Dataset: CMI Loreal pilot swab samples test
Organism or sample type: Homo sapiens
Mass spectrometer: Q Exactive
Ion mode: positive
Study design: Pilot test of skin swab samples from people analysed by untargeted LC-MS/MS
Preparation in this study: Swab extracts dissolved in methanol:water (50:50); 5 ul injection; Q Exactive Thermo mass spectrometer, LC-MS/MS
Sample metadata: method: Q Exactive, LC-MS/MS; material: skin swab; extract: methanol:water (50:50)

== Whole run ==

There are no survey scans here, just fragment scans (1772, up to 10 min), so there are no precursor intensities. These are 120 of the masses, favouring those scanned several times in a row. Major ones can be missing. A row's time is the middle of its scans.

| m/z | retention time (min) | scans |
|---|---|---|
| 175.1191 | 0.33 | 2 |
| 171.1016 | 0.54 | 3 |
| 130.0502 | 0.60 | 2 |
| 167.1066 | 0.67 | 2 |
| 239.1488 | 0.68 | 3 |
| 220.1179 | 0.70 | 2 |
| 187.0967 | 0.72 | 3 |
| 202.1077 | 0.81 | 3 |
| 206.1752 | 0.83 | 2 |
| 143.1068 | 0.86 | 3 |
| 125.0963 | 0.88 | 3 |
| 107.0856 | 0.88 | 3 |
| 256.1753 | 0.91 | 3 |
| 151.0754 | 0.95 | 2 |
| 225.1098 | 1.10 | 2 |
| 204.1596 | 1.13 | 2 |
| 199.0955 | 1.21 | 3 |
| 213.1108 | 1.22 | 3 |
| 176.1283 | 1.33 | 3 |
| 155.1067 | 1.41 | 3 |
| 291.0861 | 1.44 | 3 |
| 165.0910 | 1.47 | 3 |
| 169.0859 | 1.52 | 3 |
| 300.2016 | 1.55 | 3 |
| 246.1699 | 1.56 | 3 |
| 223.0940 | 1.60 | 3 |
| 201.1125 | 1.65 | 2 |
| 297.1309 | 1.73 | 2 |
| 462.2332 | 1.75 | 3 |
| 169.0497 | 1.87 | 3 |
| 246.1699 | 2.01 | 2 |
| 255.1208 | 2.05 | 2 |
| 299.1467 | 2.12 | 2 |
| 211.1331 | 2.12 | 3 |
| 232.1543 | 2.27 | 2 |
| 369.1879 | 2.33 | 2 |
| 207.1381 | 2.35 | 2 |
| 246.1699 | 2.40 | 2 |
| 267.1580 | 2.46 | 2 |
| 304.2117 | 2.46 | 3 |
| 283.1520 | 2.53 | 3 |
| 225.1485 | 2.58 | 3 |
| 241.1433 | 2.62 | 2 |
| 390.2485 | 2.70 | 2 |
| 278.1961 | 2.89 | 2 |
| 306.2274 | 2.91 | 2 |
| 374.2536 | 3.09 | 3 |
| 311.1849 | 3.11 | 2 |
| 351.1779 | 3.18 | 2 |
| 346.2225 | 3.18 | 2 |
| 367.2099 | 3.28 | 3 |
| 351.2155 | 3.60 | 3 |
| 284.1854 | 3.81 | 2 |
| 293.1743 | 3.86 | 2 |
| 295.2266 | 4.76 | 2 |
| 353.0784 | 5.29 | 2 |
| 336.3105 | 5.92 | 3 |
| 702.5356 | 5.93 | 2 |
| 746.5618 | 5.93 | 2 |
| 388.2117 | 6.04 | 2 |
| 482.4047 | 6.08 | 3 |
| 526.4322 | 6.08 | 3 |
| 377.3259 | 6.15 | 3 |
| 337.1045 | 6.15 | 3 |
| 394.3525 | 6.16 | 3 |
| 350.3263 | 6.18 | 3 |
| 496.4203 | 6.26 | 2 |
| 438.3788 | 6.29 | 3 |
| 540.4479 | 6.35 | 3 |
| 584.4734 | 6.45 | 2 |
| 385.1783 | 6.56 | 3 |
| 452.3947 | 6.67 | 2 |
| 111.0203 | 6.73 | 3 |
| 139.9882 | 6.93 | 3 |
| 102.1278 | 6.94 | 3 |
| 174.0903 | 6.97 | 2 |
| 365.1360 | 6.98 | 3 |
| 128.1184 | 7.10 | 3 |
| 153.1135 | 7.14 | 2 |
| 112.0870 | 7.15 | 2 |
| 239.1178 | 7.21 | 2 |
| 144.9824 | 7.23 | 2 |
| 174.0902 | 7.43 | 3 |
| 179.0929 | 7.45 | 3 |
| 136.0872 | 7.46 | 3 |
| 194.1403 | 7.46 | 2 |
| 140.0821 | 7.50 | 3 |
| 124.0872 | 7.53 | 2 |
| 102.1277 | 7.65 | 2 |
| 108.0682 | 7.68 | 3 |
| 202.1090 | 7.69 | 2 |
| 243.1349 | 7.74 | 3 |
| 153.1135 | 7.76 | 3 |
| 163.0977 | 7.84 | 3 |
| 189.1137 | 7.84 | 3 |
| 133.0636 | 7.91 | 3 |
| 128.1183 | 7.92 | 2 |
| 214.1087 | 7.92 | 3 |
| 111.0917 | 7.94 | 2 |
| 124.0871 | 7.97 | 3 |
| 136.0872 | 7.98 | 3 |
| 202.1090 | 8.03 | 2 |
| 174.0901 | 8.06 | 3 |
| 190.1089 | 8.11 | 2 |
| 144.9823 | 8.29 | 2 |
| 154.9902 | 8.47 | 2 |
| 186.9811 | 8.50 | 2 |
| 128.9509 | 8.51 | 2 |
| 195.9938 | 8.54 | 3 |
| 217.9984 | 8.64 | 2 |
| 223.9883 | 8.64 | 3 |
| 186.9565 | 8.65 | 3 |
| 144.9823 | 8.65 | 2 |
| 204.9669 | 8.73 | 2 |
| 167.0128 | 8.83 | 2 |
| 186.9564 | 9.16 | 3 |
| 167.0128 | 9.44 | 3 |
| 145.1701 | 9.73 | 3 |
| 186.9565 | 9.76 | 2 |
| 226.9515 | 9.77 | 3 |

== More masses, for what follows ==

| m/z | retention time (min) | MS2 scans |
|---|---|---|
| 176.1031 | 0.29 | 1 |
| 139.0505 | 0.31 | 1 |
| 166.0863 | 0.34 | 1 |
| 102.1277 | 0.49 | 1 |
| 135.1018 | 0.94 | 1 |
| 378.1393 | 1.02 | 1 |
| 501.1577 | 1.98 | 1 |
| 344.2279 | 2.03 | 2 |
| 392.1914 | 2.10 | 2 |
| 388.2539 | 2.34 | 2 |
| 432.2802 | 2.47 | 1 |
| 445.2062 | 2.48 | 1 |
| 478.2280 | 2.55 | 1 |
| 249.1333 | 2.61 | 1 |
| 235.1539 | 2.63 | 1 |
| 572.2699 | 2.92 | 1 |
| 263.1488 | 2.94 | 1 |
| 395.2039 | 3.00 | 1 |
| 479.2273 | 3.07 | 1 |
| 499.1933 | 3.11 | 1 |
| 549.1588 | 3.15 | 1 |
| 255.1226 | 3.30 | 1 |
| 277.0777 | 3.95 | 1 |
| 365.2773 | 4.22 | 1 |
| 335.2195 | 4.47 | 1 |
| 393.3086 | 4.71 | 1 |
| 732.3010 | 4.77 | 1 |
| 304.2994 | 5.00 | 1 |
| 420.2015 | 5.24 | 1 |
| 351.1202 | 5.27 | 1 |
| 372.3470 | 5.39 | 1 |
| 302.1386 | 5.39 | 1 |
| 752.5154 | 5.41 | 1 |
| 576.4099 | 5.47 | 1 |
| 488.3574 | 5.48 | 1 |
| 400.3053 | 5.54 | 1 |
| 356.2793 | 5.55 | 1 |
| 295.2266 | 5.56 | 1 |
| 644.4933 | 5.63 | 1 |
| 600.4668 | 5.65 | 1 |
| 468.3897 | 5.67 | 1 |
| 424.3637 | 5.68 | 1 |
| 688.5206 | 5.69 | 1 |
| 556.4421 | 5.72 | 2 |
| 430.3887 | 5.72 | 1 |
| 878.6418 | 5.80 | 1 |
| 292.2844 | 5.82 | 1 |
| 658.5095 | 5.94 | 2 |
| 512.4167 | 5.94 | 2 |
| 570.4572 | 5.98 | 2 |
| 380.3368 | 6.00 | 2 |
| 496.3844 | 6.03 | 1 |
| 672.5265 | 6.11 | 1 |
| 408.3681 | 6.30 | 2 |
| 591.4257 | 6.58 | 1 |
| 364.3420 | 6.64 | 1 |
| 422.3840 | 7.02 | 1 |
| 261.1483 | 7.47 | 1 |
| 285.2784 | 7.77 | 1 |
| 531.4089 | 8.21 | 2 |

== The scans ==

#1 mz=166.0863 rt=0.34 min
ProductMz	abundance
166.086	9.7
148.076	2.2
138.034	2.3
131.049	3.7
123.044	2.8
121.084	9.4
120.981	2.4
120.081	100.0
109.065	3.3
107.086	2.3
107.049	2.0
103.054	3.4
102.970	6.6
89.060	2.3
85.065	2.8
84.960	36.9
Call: [M+H]+ of C9H11NO2, probably Phenylalanine, NC(Cc1ccccc1)C(=O)O. Estimated probability 0.83.
Ranked candidates for C9H11NO2 [M+H]+:
  Phenylalanine, NC(Cc1ccccc1)C(=O)O, p=0.83
  other, p=0.17
Fragment ions:
  166.086: C9H12NO2+ (precursor)
  120.081: C8H10N+ phenylalanine immonium

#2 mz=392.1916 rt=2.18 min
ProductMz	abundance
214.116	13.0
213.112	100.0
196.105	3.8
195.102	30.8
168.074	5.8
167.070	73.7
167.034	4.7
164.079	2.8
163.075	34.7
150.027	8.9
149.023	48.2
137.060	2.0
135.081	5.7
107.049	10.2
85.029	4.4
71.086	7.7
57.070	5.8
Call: Tentatively Dihydrosyringin, COc1cc(CCCO)cc(OC)c1OC1OC(CO)C(O)C(O)C1O or a related isomer (C17H26O9, [M+NH4]+). Estimated probability 0.62. Class: Organooxygen compounds.
Fragment ions:
  213.112: C11H17O4+ (C6H13NO5 lost)
  195.102: C11H15O3+ (C6H15NO6 lost)
  167.070: C9H11O3+
  167.034: C8H7O4+
  163.075: C10H11O2+
  149.023: C8H5O3+
  135.081: C9H11O+
  107.049: C7H7O+
  85.029: C4H5O2+
  71.086: C5H11+
  57.070: C4H9+

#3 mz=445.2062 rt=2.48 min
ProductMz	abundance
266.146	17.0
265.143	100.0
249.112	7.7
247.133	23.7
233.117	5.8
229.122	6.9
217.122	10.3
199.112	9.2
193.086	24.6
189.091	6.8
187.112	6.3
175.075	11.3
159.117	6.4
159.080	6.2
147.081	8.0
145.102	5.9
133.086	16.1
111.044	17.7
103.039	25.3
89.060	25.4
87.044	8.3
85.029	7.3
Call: C21H32O10, [M+H]+: CC(C=CC1(O)C2(C)COC1(C)CC(OC1OC(CO)C(O)C(O)C1O)C2)=CC(=O)O or an isomer (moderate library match). Compound class: Lipids and lipid-like molecules > Prenol lipids.
Fragment ions:
  265.143: C15H21O4+ (C6H12O6 lost)
  247.133: C15H19O3+ (C6H14O7 lost)
  229.122: C15H17O2+
  217.122: C14H17O2+
  199.112: C14H15O+
  193.086: C11H13O3+
  189.091: C12H13O2+
  187.112: C13H15O+
  175.075: C11H11O2+
  159.117: C12H15+
  159.080: C11H11O+
  147.081: C10H11O+
  145.102: C11H13+
  111.044: C6H7O2+
  85.029: C4H5O2+

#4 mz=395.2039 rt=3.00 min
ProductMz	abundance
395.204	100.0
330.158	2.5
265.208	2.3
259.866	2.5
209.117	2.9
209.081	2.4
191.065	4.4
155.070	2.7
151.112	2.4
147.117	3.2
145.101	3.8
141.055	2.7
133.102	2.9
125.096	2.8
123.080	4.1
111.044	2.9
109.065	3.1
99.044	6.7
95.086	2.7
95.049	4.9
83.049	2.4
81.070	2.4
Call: Tentatively Megastigm-5-en-4-one 9-glucoside, CC1=C(CCC(C)OC2OC(CO)C(O)C(O)C2O)C(C)(C)CCC1=O or a related isomer (C19H32O7, [M+Na]+). Estimated probability 0.52. Class: Fatty Acyls. Another ion of the same compound would help confirm this.
Fragment ions:
  395.204: C19H32NaO7+ (precursor)
  209.117: C12H17O3+ (C7H15NaO4 lost)
  209.081: C11H13O4+
  155.070: C8H11O3+
  151.112: C10H15O+
  147.117: C11H15+
  145.101: C11H13+
  141.055: C7H9O3+
  133.102: C10H13+
  125.096: C8H13O+
  123.080: C8H11O+
  111.044: C6H7O2+
  109.065: C7H9O+
  99.044: C5H7O2+
  95.086: C7H11+
  95.049: C6H7O+
  83.049: C5H7O+
  81.070: C6H9+

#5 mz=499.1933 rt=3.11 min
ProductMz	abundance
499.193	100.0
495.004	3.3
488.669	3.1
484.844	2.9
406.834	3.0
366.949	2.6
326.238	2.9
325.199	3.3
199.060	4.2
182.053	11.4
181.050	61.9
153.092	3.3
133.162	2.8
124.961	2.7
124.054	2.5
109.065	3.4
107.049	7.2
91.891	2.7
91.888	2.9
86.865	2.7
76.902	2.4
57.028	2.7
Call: [M+Na]+ of C25H32O9; probably O=C(CCc1ccc(O)cc1)CC(CCc1ccc(O)cc1)OC1OC(CO)C(O)C(O)C1O or a near isomer. Estimated probability 0.74. Class: Diarylheptanoids. Another ion of the same compound would help confirm this.
Fragment ions:
  499.193: C25H32NaO9+ (precursor)
  199.060: C9H11O5+
  181.050: C9H9O4+
  153.092: C9H13O2+
  109.065: C7H9O+
  107.049: C7H7O+

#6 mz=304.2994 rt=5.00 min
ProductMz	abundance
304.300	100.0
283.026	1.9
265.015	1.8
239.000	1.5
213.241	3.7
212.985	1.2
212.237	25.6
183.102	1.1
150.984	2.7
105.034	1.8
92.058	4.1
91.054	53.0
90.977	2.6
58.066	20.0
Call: Tentatively Benzododecinium, CCCCCCCCCCCC[N+](C)(C)Cc1ccccc1 or a related isomer (C21H38N, [M]+). This spectrum alone may not be enough to confirm it. Estimated probability 0.55.
Fragment ions:
  304.300: C21H38N+ (precursor)
  212.237: C14H30N+ (C7H8 lost)
  91.054: C7H7+
  58.066: C3H8N+

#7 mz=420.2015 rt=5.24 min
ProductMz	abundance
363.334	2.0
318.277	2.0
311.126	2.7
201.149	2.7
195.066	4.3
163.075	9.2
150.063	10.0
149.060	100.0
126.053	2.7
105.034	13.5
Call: [M+NH4]+ of C22H26O7, probably 2-[2-[2-(2-benzoyloxyethoxy)ethoxy]ethoxy]ethyl benzoate, O=C(OCCOCCOCCOCCOC(=O)c1ccccc1)c1ccccc1. Estimated probability 0.74. Class: Benzene and substituted derivatives.
Ranked candidates for C22H26O7 [M+NH4]+:
  2-[2-[2-(2-benzoyloxyethoxy)ethoxy]ethoxy]ethyl benzoate, O=C(OCCOCCOCCOCCOC(=O)c1ccccc1)c1ccccc1, p=0.74
  other, p=0.26
Fragment ions:
  195.066: C10H11O4+
  163.075: C10H11O2+
  149.060: C9H9O2+ (piece *CCOC(=O)c1ccccc1)
  105.034: C7H5O+ benzoyl

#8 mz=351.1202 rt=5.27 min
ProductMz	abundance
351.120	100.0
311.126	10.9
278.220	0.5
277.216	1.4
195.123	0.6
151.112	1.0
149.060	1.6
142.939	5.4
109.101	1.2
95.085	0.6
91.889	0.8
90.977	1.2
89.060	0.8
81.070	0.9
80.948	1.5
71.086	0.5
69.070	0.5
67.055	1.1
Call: Tentatively 2-(2-benzoyloxyethoxy)ethyl 4-methylbenzoate, Cc1ccc(C(=O)OCCOCCOC(=O)c2ccccc2)cc1 (C19H20O5, [M+Na]+). Estimated probability 0.56. Class: Benzene and substituted derivatives. Another ion of the same compound would help confirm this.
Fragment ions:
  351.120: C19H20NaO5+ (precursor)
  151.112: C10H15O+
  149.060: C9H9O2+
  109.101: C8H13+
  95.085: C7H11+
  81.070: C6H9+
  71.086: C5H11+
  69.070: C5H9+
  67.055: C5H7+

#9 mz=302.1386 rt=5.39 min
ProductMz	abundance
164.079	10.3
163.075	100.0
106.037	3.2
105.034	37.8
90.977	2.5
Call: [M+NH4]+ of C17H16O4, probably CC(COC(=O)c1ccccc1)OC(=O)c1ccccc1. Estimated probability 0.81. Class: Benzene and substituted derivatives.
Ranked candidates for C17H16O4 [M+NH4]+:
  CC(COC(=O)c1ccccc1)OC(=O)c1ccccc1, p=0.81
  other, p=0.19
Fragment ions:
  163.075: C10H11O2+ (C7H9NO2 lost)
  105.034: C7H5O+ benzoyl

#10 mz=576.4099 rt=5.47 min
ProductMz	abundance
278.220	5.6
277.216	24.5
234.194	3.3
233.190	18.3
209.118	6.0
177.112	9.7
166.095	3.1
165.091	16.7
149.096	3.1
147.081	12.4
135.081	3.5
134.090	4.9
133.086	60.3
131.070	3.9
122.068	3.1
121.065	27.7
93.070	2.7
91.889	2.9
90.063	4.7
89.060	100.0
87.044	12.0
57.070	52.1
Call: [M+NH4]+ of C30H54O9, probably Anapoe-X-114, CC(C)(C)CC(C)(C)c1ccc(OCCOCCOCCOCCOCCOCCOCCOCCO)cc1. Estimated probability 0.71.
Ranked candidates for C30H54O9 [M+NH4]+:
  Anapoe-X-114, CC(C)(C)CC(C)(C)c1ccc(OCCOCCOCCOCCOCCOCCOCCOCCO)cc1, p=0.71
  other, p=0.29
Fragment ions:
  277.216: C18H29O2+ (piece *CCOCCOc1ccc(C(C)(C)CC(C)(C)C)cc1)
  233.190: C16H25O+ (piece *CCOc1ccc(C(C)(C)CC(C)(C)C)cc1)
  209.118: C12H17O3+
  177.112: C8H17O4+ (piece *CCOCCOCCOCCO)
  165.091: C10H13O2+
  147.081: C10H11O+
  133.086: C6H13O3+ (piece *CCOCCOCCO)
  121.065: C8H9O+
  89.060: C4H9O2+ (piece *CCOCCO)
  87.044: C4H7O2+
  57.070: C4H9+ (piece *C(C)(C)C)

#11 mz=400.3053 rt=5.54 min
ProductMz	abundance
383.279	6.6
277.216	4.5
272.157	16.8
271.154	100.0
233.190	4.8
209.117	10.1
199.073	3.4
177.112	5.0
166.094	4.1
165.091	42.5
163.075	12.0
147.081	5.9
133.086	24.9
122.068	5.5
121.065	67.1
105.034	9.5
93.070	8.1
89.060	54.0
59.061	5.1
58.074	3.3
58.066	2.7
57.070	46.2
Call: [M+NH4]+ of C22H38O5, probably Triton X-45(n=4), CC(C)(C)CC(C)(C)c1ccc(OCCOCCOCCOCCO)cc1. Estimated probability 0.78. Class: Benzene and substituted derivatives.
Ranked candidates for C22H38O5 [M+NH4]+:
  Triton X-45(n=4), CC(C)(C)CC(C)(C)c1ccc(OCCOCCOCCOCCO)cc1, p=0.78
  other, p=0.22
Fragment ions:
  383.279: C22H39O5+ (NH3 lost)
  271.154: C14H23O5+ (piece *c1ccc(OCCOCCOCCOCCO)cc1)
  209.117: C12H17O3+
  165.091: C10H13O2+
  163.075: C10H11O2+
  147.081: C10H11O+
  121.065: C8H9O+
  105.034: C7H5O+
  93.070: C7H9+
  57.070: C4H9+ (piece *C(C)(C)C)

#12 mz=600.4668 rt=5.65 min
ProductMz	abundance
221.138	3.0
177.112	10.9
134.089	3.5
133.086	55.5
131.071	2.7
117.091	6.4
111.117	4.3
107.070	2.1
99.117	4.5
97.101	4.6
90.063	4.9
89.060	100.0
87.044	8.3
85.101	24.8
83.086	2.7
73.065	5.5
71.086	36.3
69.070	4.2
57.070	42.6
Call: [M+NH4]+, C30H62O10, CCCCCCCCCCCCOCCOCCOCCOCCOCCOCCOCCOCCOCCO, Polidocanol [level 2] Chain, branch and double-bond positions are not determined.
Fragment ions:
  221.138: C10H21O5+
  177.112: C8H17O4+
  133.086: C6H13O3+
  131.071: C6H11O3+
  117.091: C6H13O2+
  111.117: C8H15+
  107.070: C4H11O3+
  99.117: C7H15+
  97.101: C7H13+
  89.060: C4H9O2+
  87.044: C4H7O2+
  85.101: C6H13+
  83.086: C6H11+
  73.065: C4H9O+
  71.086: C5H11+
  69.070: C5H9+
  57.070: C4H9+

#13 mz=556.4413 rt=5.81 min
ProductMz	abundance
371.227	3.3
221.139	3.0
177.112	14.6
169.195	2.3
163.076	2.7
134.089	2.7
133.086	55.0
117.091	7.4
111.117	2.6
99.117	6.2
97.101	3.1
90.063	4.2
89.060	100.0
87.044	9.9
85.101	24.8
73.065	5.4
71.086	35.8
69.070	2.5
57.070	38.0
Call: [M+NH4]+ of C28H58O9; probably Octaethylene glycol monododecyl ether, CCCCCCCCCCCCOCCOCCOCCOCCOCCOCCOCCOCCO or a near isomer. Estimated probability 0.74. Class: Organooxygen compounds.
Fragment ions:
  177.112: C8H17O4+
  133.086: C6H13O3+
  117.091: C6H13O2+
  99.117: C7H15+
  89.060: C4H9O2+
  87.044: C4H7O2+
  85.101: C6H13+
  73.065: C4H9O+
  71.086: C5H11+
  57.070: C4H9+

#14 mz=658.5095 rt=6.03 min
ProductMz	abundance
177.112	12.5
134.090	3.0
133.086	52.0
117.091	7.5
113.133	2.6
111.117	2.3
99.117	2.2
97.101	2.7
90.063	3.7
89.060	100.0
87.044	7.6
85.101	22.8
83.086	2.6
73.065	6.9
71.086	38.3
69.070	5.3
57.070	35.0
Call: Tentatively C13-Alcohol-10-ethoxylate, CCCCCCCCCCCCCOCCOCCOCCOCCOCCOCCOCCOCCOCCOCCO or a related isomer (C33H68O11, [M+NH4]+). Estimated probability 0.53. Class: Organooxygen compounds.
Ranked candidates for C33H68O11 [M+NH4]+:
  C13-Alcohol-10-ethoxylate, CCCCCCCCCCCCCOCCOCCOCCOCCOCCOCCOCCOCCOCCOCCO, p=0.38
  CC(C)CCCCCCCCCCOCCOCCOCCOCCOCCOCCOCCOCCOCCOCCO, p=0.04
  other, p=0.58
Fragment ions:
  177.112: C8H17O4+
  133.086: C6H13O3+
  117.091: C6H13O2+
  89.060: C4H9O2+
  87.044: C4H7O2+
  85.101: C6H13+
  73.065: C4H9O+
  71.086: C5H11+
  69.070: C5H9+
  57.070: C4H9+

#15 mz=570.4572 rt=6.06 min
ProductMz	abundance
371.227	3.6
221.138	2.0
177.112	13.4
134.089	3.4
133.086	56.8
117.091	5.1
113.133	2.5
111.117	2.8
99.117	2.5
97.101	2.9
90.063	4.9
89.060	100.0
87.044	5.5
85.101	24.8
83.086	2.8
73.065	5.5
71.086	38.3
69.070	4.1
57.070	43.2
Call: Tentatively CCCCCCCCCCCCCOCCOCCOCCOCCOCCOCCOCCOCCO or a related isomer (C29H60O9, [M+NH4]+). Estimated probability 0.52. Class: Organooxygen compounds.
Ranked candidates for C29H60O9 [M+NH4]+:
  CCCCCCCCCCCCCOCCOCCOCCOCCOCCOCCOCCOCCO, p=0.41
  CC(C)CCCCCCCCCCOCCOCCOCCOCCOCCOCCOCCOCCO, p=0.10
  other, p=0.49
Fragment ions:
  177.112: C8H17O4+
  133.086: C6H13O3+
  117.091: C6H13O2+
  89.060: C4H9O2+
  87.044: C4H7O2+
  85.101: C6H13+
  73.065: C4H9O+
  71.086: C5H11+
  69.070: C5H9+
  57.070: C4H9+

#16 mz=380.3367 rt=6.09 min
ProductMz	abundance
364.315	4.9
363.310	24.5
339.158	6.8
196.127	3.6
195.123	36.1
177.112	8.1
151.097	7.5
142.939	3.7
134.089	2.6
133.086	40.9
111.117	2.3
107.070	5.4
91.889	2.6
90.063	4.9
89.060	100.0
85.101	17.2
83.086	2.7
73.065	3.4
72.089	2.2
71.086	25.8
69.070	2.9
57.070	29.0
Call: [M+NH4]+ of C20H42O5; probably 3,6,9,12-Tetraoxatetracosan-1-ol, CCCCCCCCCCCCOCCOCCOCCOCCO or a near isomer. Estimated probability 0.79.
Fragment ions:
  363.310: C20H43O5+ (NH3 lost)
  195.123: C8H19O5+ (C12H27N lost)
  151.097: C6H15O4+
  107.070: C4H11O3+
  85.101: C6H13+
  71.086: C5H11+
  57.070: C4H9+

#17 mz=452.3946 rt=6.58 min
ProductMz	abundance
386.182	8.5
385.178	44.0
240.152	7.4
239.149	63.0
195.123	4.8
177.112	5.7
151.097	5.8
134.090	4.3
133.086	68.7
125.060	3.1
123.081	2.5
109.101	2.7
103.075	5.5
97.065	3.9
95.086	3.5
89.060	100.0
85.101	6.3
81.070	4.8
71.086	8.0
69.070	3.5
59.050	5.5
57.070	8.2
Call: [M+NH4]+ of C24H50O6; probably CCCCCCCCCCCCCCOCCOCCOCCOCCOCCO or a near isomer. Estimated probability 0.72.
Fragment ions:
  239.149: C10H23O6+
  195.123: C8H19O5+
  151.097: C6H15O4+
  103.075: C5H11O2+
  85.101: C6H13+
  81.070: C6H9+
  71.086: C5H11+
  59.050: C3H7O+
  57.070: C4H9+

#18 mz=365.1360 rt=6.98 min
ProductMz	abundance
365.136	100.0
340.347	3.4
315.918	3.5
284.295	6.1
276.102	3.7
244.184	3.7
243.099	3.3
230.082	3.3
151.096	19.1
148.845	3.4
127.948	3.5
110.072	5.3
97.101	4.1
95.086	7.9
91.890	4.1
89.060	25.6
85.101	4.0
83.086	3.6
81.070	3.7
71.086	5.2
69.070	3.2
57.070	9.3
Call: Tentatively Di(propylene glycol) dibenzoate, CC(COCC(C)OC(=O)c1ccccc1)OC(=O)c1ccccc1 (C20H22O5, [M+Na]+). Another ion of the same compound would help confirm this. Estimated probability 0.58.
Fragment ions:
  365.136: C20H22NaO5+ (precursor)
  243.099: C13H16NaO3+ (C7H6O2 lost)
  151.096: C6H15O4+
  97.101: C7H13+
  95.086: C7H11+
  85.101: C6H13+
  83.086: C6H11+
  81.070: C6H9+
  71.086: C5H11+
  69.070: C5H9+
  57.070: C4H9+

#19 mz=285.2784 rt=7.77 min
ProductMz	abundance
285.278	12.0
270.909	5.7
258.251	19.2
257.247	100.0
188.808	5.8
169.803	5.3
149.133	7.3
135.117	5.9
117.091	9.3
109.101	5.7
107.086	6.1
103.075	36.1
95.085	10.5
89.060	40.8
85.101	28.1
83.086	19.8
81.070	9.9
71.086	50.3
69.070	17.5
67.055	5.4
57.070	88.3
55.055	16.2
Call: A weak lead: FA 16:0 ethyl ester, C18H36O2, [M+H]+. Estimated probability 0.64.
Fragment ions:
  285.278: C18H37O2+ (precursor)
  257.247: C16H33O2+ (C2H4 lost)
  149.133: C11H17+
  135.117: C10H15+
  117.091: C6H13O2+ (C12H24 lost)
  109.101: C8H13+
  107.086: C8H11+
  103.075: C5H11O2+ (C13H26 lost)
  95.085: C7H11+
  85.101: C6H13+
  83.086: C6H11+
  81.070: C6H9+
  71.086: C5H11+
  69.070: C5H9+
  67.055: C5H7+
  57.070: C4H9+
  55.055: C4H7+

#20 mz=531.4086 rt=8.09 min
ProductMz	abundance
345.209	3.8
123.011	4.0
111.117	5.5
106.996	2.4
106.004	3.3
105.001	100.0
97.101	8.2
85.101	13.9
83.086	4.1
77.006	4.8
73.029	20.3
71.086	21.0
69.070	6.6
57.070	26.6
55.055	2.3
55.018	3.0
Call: [M+H]+ of C30H58O5S; probably CCCCCCCCCCCCOC(=O)CCSCCC(=O)OCCCCCCC(O)CCCCC or a near isomer. Estimated probability 0.87. Class: Carboxylic acids and derivatives.
Fragment ions:
  111.117: C8H15+
  105.001: C3H5O2S+
  97.101: C7H13+
  85.101: C6H13+
  83.086: C6H11+
  77.006: C2H5OS+
  73.029: C3H5O2+
  71.086: C5H11+
  69.070: C5H9+
  57.070: C4H9+

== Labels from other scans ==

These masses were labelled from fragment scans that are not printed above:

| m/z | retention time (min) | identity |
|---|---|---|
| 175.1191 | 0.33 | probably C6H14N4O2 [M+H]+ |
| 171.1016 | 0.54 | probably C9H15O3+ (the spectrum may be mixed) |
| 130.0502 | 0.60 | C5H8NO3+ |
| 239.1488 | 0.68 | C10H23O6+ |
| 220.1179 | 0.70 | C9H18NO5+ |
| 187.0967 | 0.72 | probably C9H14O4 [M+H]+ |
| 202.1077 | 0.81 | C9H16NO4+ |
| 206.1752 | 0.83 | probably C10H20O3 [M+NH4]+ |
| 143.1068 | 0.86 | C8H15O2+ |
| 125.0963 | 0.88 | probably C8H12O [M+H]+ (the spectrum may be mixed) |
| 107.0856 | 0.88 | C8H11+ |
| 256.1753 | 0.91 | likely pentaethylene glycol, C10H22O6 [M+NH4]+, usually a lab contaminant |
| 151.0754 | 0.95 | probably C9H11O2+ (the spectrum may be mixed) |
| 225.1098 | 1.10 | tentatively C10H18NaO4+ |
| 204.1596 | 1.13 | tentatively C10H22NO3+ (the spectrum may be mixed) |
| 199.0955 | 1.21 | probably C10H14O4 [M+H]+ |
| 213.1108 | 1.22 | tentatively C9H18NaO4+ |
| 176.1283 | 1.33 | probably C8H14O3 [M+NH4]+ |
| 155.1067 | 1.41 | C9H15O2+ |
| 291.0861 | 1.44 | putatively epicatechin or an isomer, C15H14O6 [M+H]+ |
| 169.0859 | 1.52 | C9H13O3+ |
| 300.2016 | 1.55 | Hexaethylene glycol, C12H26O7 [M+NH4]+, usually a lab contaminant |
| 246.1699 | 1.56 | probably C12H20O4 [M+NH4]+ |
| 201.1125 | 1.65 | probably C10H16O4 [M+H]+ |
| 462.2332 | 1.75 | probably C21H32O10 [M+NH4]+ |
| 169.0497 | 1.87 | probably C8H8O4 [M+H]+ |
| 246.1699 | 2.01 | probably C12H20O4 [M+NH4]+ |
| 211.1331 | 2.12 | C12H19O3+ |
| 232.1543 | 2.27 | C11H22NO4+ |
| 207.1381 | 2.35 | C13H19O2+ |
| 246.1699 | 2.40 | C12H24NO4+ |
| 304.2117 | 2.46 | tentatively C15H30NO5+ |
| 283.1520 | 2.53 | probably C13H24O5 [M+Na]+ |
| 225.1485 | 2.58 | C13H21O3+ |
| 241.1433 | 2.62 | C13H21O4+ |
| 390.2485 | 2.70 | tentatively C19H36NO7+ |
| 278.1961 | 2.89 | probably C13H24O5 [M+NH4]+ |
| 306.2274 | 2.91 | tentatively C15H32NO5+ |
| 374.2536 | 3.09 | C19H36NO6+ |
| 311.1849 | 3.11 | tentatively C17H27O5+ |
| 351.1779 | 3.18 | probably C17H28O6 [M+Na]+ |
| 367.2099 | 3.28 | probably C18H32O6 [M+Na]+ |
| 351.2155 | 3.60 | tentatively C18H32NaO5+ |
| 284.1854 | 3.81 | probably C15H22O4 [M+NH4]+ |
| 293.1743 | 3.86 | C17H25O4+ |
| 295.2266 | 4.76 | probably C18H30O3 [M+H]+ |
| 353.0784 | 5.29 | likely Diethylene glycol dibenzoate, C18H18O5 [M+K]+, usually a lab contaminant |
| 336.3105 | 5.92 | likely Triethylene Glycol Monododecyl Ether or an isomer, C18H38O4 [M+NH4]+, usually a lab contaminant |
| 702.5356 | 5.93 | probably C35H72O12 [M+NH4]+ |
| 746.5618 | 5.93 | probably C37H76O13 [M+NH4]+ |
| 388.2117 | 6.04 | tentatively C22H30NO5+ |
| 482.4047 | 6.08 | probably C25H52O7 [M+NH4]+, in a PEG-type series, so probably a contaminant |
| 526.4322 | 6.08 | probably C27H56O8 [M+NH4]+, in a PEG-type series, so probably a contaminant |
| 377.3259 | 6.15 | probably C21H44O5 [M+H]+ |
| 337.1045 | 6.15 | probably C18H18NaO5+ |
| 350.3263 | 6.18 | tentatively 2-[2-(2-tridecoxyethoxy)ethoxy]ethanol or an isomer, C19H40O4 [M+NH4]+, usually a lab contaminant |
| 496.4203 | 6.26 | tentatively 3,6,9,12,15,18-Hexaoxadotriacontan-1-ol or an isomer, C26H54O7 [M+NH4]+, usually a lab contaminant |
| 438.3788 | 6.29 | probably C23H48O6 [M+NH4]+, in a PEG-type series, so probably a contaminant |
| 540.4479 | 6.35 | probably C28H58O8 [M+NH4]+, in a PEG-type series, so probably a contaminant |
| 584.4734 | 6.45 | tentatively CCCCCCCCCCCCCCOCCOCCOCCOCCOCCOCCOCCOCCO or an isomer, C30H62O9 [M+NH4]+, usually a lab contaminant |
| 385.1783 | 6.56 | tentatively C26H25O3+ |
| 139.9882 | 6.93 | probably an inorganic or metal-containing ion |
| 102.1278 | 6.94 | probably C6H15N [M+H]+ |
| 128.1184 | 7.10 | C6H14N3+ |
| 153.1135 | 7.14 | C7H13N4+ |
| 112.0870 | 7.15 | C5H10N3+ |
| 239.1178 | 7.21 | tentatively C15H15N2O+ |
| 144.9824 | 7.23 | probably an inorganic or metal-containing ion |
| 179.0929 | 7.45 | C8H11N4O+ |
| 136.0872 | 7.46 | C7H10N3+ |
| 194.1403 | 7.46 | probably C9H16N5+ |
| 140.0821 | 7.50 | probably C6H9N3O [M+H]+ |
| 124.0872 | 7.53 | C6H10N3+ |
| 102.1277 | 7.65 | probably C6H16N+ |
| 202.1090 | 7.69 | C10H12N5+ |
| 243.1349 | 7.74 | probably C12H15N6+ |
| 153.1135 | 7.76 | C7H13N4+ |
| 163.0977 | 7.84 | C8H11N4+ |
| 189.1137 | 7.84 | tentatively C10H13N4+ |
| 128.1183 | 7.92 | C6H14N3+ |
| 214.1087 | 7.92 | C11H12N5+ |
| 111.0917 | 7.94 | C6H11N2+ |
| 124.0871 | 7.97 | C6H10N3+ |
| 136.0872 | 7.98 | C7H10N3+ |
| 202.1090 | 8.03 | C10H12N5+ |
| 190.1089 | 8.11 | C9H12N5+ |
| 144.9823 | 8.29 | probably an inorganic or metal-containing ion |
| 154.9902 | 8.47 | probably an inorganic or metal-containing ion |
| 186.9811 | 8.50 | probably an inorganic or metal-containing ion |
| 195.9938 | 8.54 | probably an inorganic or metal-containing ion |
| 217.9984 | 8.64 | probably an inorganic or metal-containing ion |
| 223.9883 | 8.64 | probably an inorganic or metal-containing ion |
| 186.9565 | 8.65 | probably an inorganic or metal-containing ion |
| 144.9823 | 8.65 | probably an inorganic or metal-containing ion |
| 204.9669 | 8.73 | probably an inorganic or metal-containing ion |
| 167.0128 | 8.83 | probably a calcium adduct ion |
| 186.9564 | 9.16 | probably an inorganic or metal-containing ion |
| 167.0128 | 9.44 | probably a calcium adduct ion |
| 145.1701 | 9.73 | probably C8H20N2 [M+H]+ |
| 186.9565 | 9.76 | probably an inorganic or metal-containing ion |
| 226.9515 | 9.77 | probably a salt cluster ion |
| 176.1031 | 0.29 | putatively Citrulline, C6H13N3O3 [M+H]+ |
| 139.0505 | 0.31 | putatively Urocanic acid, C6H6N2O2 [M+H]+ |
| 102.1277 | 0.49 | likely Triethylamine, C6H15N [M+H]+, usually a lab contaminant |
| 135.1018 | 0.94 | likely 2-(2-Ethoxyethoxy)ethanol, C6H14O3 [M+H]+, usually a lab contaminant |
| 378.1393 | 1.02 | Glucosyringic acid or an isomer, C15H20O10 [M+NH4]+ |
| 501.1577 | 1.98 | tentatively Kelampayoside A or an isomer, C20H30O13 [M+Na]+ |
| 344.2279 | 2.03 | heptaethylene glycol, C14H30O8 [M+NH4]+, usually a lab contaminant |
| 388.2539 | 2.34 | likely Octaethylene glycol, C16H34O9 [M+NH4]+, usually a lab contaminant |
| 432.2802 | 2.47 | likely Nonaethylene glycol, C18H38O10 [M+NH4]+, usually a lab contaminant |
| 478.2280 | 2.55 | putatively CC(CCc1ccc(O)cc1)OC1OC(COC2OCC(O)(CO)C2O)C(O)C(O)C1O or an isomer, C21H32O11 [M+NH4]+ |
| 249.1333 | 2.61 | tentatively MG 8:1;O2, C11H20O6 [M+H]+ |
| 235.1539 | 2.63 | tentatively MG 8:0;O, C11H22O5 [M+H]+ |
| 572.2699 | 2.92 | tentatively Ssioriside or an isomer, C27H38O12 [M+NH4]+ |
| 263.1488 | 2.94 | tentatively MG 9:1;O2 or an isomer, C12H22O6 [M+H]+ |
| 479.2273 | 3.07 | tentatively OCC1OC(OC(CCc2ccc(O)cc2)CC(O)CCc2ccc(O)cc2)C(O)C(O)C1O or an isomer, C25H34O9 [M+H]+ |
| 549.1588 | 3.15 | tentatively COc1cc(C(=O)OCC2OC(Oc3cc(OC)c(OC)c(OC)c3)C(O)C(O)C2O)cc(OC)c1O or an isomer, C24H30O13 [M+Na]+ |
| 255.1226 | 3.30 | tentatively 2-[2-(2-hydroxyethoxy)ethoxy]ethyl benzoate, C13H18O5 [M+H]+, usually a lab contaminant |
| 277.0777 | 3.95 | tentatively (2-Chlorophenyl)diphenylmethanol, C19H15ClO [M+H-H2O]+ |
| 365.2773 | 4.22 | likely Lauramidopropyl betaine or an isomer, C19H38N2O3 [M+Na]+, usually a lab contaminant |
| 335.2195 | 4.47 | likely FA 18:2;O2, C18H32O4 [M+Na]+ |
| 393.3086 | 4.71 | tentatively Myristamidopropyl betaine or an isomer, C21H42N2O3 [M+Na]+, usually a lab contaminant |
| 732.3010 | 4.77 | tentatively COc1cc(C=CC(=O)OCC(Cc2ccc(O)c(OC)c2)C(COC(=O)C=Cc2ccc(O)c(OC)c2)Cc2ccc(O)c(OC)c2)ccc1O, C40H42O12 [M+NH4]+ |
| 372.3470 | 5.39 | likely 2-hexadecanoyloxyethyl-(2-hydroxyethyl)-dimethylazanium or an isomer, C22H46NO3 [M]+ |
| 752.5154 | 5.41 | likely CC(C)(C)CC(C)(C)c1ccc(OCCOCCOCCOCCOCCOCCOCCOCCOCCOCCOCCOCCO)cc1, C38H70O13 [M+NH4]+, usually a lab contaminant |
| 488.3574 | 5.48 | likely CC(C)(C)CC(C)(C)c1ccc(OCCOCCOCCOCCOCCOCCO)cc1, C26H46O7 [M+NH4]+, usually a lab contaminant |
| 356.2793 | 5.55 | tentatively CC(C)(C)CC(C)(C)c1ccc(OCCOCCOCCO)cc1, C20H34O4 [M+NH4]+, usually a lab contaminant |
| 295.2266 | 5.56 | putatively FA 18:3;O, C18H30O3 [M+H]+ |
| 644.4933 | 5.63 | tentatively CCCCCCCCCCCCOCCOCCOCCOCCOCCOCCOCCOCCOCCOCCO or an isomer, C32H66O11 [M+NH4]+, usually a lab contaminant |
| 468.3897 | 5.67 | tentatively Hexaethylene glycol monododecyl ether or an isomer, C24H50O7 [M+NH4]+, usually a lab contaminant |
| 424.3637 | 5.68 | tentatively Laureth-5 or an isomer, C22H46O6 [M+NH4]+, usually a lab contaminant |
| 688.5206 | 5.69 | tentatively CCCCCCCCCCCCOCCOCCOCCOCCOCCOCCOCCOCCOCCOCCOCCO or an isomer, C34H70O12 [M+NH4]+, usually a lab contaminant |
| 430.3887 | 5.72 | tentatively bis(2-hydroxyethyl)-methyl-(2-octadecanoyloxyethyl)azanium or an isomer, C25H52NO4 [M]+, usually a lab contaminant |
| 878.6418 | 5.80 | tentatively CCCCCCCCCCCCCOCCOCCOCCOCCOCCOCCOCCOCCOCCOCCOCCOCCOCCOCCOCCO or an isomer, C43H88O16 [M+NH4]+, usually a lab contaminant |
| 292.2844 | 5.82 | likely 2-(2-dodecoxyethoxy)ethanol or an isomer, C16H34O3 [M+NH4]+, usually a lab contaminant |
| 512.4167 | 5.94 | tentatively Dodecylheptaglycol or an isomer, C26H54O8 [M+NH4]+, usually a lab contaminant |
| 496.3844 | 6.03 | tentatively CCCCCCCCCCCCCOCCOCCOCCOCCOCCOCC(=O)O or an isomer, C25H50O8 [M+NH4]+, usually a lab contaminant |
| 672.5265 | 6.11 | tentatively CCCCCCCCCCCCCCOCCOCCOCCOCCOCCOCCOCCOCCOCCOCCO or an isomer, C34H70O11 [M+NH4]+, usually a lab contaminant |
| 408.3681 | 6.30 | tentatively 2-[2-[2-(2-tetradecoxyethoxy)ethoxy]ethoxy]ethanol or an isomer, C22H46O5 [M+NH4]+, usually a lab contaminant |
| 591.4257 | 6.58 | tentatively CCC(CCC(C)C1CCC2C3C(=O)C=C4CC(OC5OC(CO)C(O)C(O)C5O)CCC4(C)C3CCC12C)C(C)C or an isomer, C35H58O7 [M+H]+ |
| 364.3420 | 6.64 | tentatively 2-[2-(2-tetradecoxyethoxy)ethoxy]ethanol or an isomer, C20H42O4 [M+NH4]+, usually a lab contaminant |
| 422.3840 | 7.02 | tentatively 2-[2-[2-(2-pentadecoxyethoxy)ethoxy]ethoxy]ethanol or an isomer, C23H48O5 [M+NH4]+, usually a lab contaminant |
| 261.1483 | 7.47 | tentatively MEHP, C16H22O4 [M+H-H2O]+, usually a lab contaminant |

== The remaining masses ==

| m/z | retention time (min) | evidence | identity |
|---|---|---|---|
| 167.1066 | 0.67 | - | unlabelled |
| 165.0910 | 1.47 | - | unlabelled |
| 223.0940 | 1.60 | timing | probably [M+Na]+ of the molecule that gives 201.1125 (C10H16O4) |
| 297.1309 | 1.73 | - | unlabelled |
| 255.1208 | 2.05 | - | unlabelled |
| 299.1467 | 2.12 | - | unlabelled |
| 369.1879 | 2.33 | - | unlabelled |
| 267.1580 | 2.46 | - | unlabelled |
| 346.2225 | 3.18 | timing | probably [M+NH4]+ of the molecule that gives 351.1779 (C17H28O6) |
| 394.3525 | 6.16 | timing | probably [M+NH4]+ of the molecule that gives 377.3259 (C21H44O5) |
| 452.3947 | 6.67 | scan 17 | likely CCCCCCCCCCCCCCOCCOCCOCCOCCOCCO or an isomer, C24H50O6 [M+NH4]+, usually a lab contaminant |
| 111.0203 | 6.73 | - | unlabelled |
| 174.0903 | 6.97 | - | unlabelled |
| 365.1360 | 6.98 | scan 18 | tentatively Di(propylene glycol) dibenzoate, C20H22O5 [M+Na]+, usually a lab contaminant |
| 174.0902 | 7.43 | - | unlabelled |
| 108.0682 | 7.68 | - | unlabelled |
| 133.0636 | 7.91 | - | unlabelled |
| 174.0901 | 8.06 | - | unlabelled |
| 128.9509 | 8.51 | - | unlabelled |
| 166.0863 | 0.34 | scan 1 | likely Phenylalanine, C9H11NO2 [M+H]+ |
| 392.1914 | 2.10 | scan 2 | tentatively Dihydrosyringin or an isomer, C17H26O9 [M+NH4]+ |
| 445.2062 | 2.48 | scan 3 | tentatively CC(C=CC1(O)C2(C)COC1(C)CC(OC1OC(CO)C(O)C(O)C1O)C2)=CC(=O)O or an isomer, C21H32O10 [M+H]+ |
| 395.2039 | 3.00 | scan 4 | tentatively Megastigm-5-en-4-one 9-glucoside or an isomer, C19H32O7 [M+Na]+ |
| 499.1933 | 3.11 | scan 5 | likely O=C(CCc1ccc(O)cc1)CC(CCc1ccc(O)cc1)OC1OC(CO)C(O)C(O)C1O or an isomer, C25H32O9 [M+Na]+ |
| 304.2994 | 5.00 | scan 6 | tentatively Benzododecinium or an isomer, C21H38N [M]+, usually a lab contaminant |
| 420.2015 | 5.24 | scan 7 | likely 2-[2-[2-(2-benzoyloxyethoxy)ethoxy]ethoxy]ethyl benzoate, C22H26O7 [M+NH4]+, usually a lab contaminant |
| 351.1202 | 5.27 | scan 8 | tentatively 2-(2-benzoyloxyethoxy)ethyl 4-methylbenzoate, C19H20O5 [M+Na]+, usually a lab contaminant |
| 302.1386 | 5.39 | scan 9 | likely CC(COC(=O)c1ccccc1)OC(=O)c1ccccc1, C17H16O4 [M+NH4]+, usually a lab contaminant |
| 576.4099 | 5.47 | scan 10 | likely Anapoe-X-114, C30H54O9 [M+NH4]+, usually a lab contaminant |
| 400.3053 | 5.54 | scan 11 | likely Triton X-45(n=4), C22H38O5 [M+NH4]+, usually a lab contaminant |
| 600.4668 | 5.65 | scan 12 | putatively Polidocanol or an isomer, C30H62O10 [M+NH4]+, usually a lab contaminant |
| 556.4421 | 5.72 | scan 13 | likely Octaethylene glycol monododecyl ether or an isomer, C28H58O9 [M+NH4]+, usually a lab contaminant |
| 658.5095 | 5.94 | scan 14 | tentatively C13-Alcohol-10-ethoxylate or an isomer, C33H68O11 [M+NH4]+, usually a lab contaminant |
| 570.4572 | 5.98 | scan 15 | tentatively CCCCCCCCCCCCCOCCOCCOCCOCCOCCOCCOCCOCCO or an isomer, C29H60O9 [M+NH4]+, usually a lab contaminant |
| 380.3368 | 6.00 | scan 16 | likely 3,6,9,12-Tetraoxatetracosan-1-ol or an isomer, C20H42O5 [M+NH4]+, usually a lab contaminant |
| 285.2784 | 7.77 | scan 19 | tentatively FA 16:0 ethyl ester, C18H36O2 [M+H]+ |
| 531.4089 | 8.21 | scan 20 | likely CCCCCCCCCCCCOC(=O)CCSCCC(=O)OCCCCCCC(O)CCCCC or an isomer, C30H58O5S [M+H]+, usually a lab contaminant |

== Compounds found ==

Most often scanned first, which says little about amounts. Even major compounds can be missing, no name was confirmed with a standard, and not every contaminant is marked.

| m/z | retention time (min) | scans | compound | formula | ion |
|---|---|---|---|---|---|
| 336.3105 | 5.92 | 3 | likely Triethylene Glycol Monododecyl Ether or an isomer, usually a lab contaminant | C18H38O4 | [M+NH4]+ |
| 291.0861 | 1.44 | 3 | putatively epicatechin or an isomer | C15H14O6 | [M+H]+ |
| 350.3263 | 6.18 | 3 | tentatively 2-[2-(2-tridecoxyethoxy)ethoxy]ethanol or an isomer, usually a lab contaminant | C19H40O4 | [M+NH4]+ |
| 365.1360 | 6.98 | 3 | tentatively Di(propylene glycol) dibenzoate, usually a lab contaminant | C20H22O5 | [M+Na]+ |
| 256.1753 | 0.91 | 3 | likely pentaethylene glycol, usually a lab contaminant | C10H22O6 | [M+NH4]+ |
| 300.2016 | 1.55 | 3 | Hexaethylene glycol, usually a lab contaminant | C12H26O7 | [M+NH4]+ |
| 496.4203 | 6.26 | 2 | tentatively 3,6,9,12,15,18-Hexaoxadotriacontan-1-ol or an isomer, usually a lab contaminant | C26H54O7 | [M+NH4]+ |
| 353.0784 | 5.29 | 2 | likely Diethylene glycol dibenzoate, usually a lab contaminant | C18H18O5 | [M+K]+ |
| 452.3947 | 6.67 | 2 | likely CCCCCCCCCCCCCCOCCOCCOCCOCCOCCO or an isomer, usually a lab contaminant | C24H50O6 | [M+NH4]+ |
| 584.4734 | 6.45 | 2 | tentatively CCCCCCCCCCCCCCOCCOCCOCCOCCOCCOCCOCCOCCO or an isomer, usually a lab contaminant | C30H62O9 | [M+NH4]+ |
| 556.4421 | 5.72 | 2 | likely Octaethylene glycol monododecyl ether or an isomer, usually a lab contaminant | C28H58O9 | [M+NH4]+ |
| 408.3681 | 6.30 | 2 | tentatively 2-[2-[2-(2-tetradecoxyethoxy)ethoxy]ethoxy]ethanol or an isomer, usually a lab contaminant | C22H46O5 | [M+NH4]+ |
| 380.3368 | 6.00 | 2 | likely 3,6,9,12-Tetraoxatetracosan-1-ol or an isomer, usually a lab contaminant | C20H42O5 | [M+NH4]+ |
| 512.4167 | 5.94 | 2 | tentatively Dodecylheptaglycol or an isomer, usually a lab contaminant | C26H54O8 | [M+NH4]+ |
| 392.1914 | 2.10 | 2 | tentatively Dihydrosyringin or an isomer | C17H26O9 | [M+NH4]+ |
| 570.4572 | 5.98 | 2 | tentatively CCCCCCCCCCCCCOCCOCCOCCOCCOCCOCCOCCOCCO or an isomer, usually a lab contaminant | C29H60O9 | [M+NH4]+ |
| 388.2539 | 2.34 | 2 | likely Octaethylene glycol, usually a lab contaminant | C16H34O9 | [M+NH4]+ |
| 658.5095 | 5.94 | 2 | tentatively C13-Alcohol-10-ethoxylate or an isomer, usually a lab contaminant | C33H68O11 | [M+NH4]+ |
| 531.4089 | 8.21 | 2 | likely CCCCCCCCCCCCOC(=O)CCSCCC(=O)OCCCCCCC(O)CCCCC or an isomer, usually a lab contaminant | C30H58O5S | [M+H]+ |
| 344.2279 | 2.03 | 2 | heptaethylene glycol, usually a lab contaminant | C14H30O8 | [M+NH4]+ |
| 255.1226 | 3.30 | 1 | tentatively 2-[2-(2-hydroxyethoxy)ethoxy]ethyl benzoate, usually a lab contaminant | C13H18O5 | [M+H]+ |
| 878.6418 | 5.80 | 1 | tentatively CCCCCCCCCCCCCOCCOCCOCCOCCOCCOCCOCCOCCOCCOCCOCCOCCOCCOCCOCCO or an isomer, usually a lab contaminant | C43H88O16 | [M+NH4]+ |
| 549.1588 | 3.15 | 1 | tentatively COc1cc(C(=O)OCC2OC(Oc3cc(OC)c(OC)c(OC)c3)C(O)C(O)C2O)cc(OC)c1O or an isomer | C24H30O13 | [M+Na]+ |
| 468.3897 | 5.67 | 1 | tentatively Hexaethylene glycol monododecyl ether or an isomer, usually a lab contaminant | C24H50O7 | [M+NH4]+ |
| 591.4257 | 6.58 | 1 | tentatively CCC(CCC(C)C1CCC2C3C(=O)C=C4CC(OC5OC(CO)C(O)C(O)C5O)CCC4(C)C3CCC12C)C(C)C or an isomer | C35H58O7 | [M+H]+ |
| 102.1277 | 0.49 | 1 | likely Triethylamine, usually a lab contaminant | C6H15N | [M+H]+ |
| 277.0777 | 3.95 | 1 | tentatively (2-Chlorophenyl)diphenylmethanol | C19H15ClO | [M+H-H2O]+ |
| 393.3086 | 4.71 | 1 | tentatively Myristamidopropyl betaine or an isomer, usually a lab contaminant | C21H42N2O3 | [M+Na]+ |
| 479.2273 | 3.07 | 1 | tentatively OCC1OC(OC(CCc2ccc(O)cc2)CC(O)CCc2ccc(O)cc2)C(O)C(O)C1O or an isomer | C25H34O9 | [M+H]+ |
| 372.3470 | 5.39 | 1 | likely 2-hexadecanoyloxyethyl-(2-hydroxyethyl)-dimethylazanium or an isomer | C22H46NO3 | [M]+ |
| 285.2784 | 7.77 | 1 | tentatively FA 16:0 ethyl ester | C18H36O2 | [M+H]+ |
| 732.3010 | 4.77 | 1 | tentatively COc1cc(C=CC(=O)OCC(Cc2ccc(O)c(OC)c2)C(COC(=O)C=Cc2ccc(O)c(OC)c2)Cc2ccc(O)c(OC)c2)ccc1O | C40H42O12 | [M+NH4]+ |
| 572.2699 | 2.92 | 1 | tentatively Ssioriside or an isomer | C27H38O12 | [M+NH4]+ |
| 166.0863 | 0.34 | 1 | likely Phenylalanine | C9H11NO2 | [M+H]+ |
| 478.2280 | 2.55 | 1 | putatively CC(CCc1ccc(O)cc1)OC1OC(COC2OCC(O)(CO)C2O)C(O)C(O)C1O or an isomer | C21H32O11 | [M+NH4]+ |
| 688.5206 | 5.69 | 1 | tentatively CCCCCCCCCCCCOCCOCCOCCOCCOCCOCCOCCOCCOCCOCCOCCO or an isomer, usually a lab contaminant | C34H70O12 | [M+NH4]+ |
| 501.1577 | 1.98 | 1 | tentatively Kelampayoside A or an isomer | C20H30O13 | [M+Na]+ |
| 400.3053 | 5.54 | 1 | likely Triton X-45(n=4), usually a lab contaminant | C22H38O5 | [M+NH4]+ |
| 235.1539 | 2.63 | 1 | tentatively MG 8:0;O | C11H22O5 | [M+H]+ |
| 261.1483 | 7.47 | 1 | tentatively MEHP, usually a lab contaminant | C16H22O4 | [M+H-H2O]+ |
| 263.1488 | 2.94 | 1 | tentatively MG 9:1;O2 or an isomer | C12H22O6 | [M+H]+ |
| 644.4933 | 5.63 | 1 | tentatively CCCCCCCCCCCCOCCOCCOCCOCCOCCOCCOCCOCCOCCOCCO or an isomer, usually a lab contaminant | C32H66O11 | [M+NH4]+ |
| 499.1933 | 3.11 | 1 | likely O=C(CCc1ccc(O)cc1)CC(CCc1ccc(O)cc1)OC1OC(CO)C(O)C(O)C1O or an isomer | C25H32O9 | [M+Na]+ |
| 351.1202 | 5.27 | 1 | tentatively 2-(2-benzoyloxyethoxy)ethyl 4-methylbenzoate, usually a lab contaminant | C19H20O5 | [M+Na]+ |
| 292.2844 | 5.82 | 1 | likely 2-(2-dodecoxyethoxy)ethanol or an isomer, usually a lab contaminant | C16H34O3 | [M+NH4]+ |
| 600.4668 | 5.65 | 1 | putatively Polidocanol or an isomer, usually a lab contaminant | C30H62O10 | [M+NH4]+ |
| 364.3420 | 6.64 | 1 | tentatively 2-[2-(2-tetradecoxyethoxy)ethoxy]ethanol or an isomer, usually a lab contaminant | C20H42O4 | [M+NH4]+ |
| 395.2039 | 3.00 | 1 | tentatively Megastigm-5-en-4-one 9-glucoside or an isomer | C19H32O7 | [M+Na]+ |
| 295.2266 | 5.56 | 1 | putatively FA 18:3;O | C18H30O3 | [M+H]+ |
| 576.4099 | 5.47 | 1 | likely Anapoe-X-114, usually a lab contaminant | C30H54O9 | [M+NH4]+ |
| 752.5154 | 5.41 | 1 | likely CC(C)(C)CC(C)(C)c1ccc(OCCOCCOCCOCCOCCOCCOCCOCCOCCOCCOCCOCCO)cc1, usually a lab contaminant | C38H70O13 | [M+NH4]+ |
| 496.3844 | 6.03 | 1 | tentatively CCCCCCCCCCCCCOCCOCCOCCOCCOCCOCC(=O)O or an isomer, usually a lab contaminant | C25H50O8 | [M+NH4]+ |
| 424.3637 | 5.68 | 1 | tentatively Laureth-5 or an isomer, usually a lab contaminant | C22H46O6 | [M+NH4]+ |
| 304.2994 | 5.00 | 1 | tentatively Benzododecinium or an isomer, usually a lab contaminant | C21H38N | [M]+ |
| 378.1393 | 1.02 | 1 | Glucosyringic acid or an isomer | C15H20O10 | [M+NH4]+ |
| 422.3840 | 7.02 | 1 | tentatively 2-[2-[2-(2-pentadecoxyethoxy)ethoxy]ethoxy]ethanol or an isomer, usually a lab contaminant | C23H48O5 | [M+NH4]+ |
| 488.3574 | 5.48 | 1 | likely CC(C)(C)CC(C)(C)c1ccc(OCCOCCOCCOCCOCCOCCO)cc1, usually a lab contaminant | C26H46O7 | [M+NH4]+ |
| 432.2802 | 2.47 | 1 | likely Nonaethylene glycol, usually a lab contaminant | C18H38O10 | [M+NH4]+ |
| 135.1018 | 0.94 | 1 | likely 2-(2-Ethoxyethoxy)ethanol, usually a lab contaminant | C6H14O3 | [M+H]+ |
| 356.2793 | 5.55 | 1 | tentatively CC(C)(C)CC(C)(C)c1ccc(OCCOCCOCCO)cc1, usually a lab contaminant | C20H34O4 | [M+NH4]+ |
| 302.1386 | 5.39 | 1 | likely CC(COC(=O)c1ccccc1)OC(=O)c1ccccc1, usually a lab contaminant | C17H16O4 | [M+NH4]+ |
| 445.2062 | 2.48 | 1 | tentatively CC(C=CC1(O)C2(C)COC1(C)CC(OC1OC(CO)C(O)C(O)C1O)C2)=CC(=O)O or an isomer | C21H32O10 | [M+H]+ |
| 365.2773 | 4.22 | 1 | likely Lauramidopropyl betaine or an isomer, usually a lab contaminant | C19H38N2O3 | [M+Na]+ |
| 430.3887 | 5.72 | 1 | tentatively bis(2-hydroxyethyl)-methyl-(2-octadecanoyloxyethyl)azanium or an isomer, usually a lab contaminant | C25H52NO4 | [M]+ |
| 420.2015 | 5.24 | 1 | likely 2-[2-[2-(2-benzoyloxyethoxy)ethoxy]ethoxy]ethyl benzoate, usually a lab contaminant | C22H26O7 | [M+NH4]+ |
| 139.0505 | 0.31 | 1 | putatively Urocanic acid | C6H6N2O2 | [M+H]+ |
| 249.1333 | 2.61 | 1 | tentatively MG 8:1;O2 | C11H20O6 | [M+H]+ |
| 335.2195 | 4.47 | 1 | likely FA 18:2;O2 | C18H32O4 | [M+Na]+ |
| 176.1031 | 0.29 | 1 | putatively Citrulline | C6H13N3O3 | [M+H]+ |
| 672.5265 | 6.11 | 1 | tentatively CCCCCCCCCCCCCCOCCOCCOCCOCCOCCOCCOCCOCCOCCOCCO or an isomer, usually a lab contaminant | C34H70O11 | [M+NH4]+ |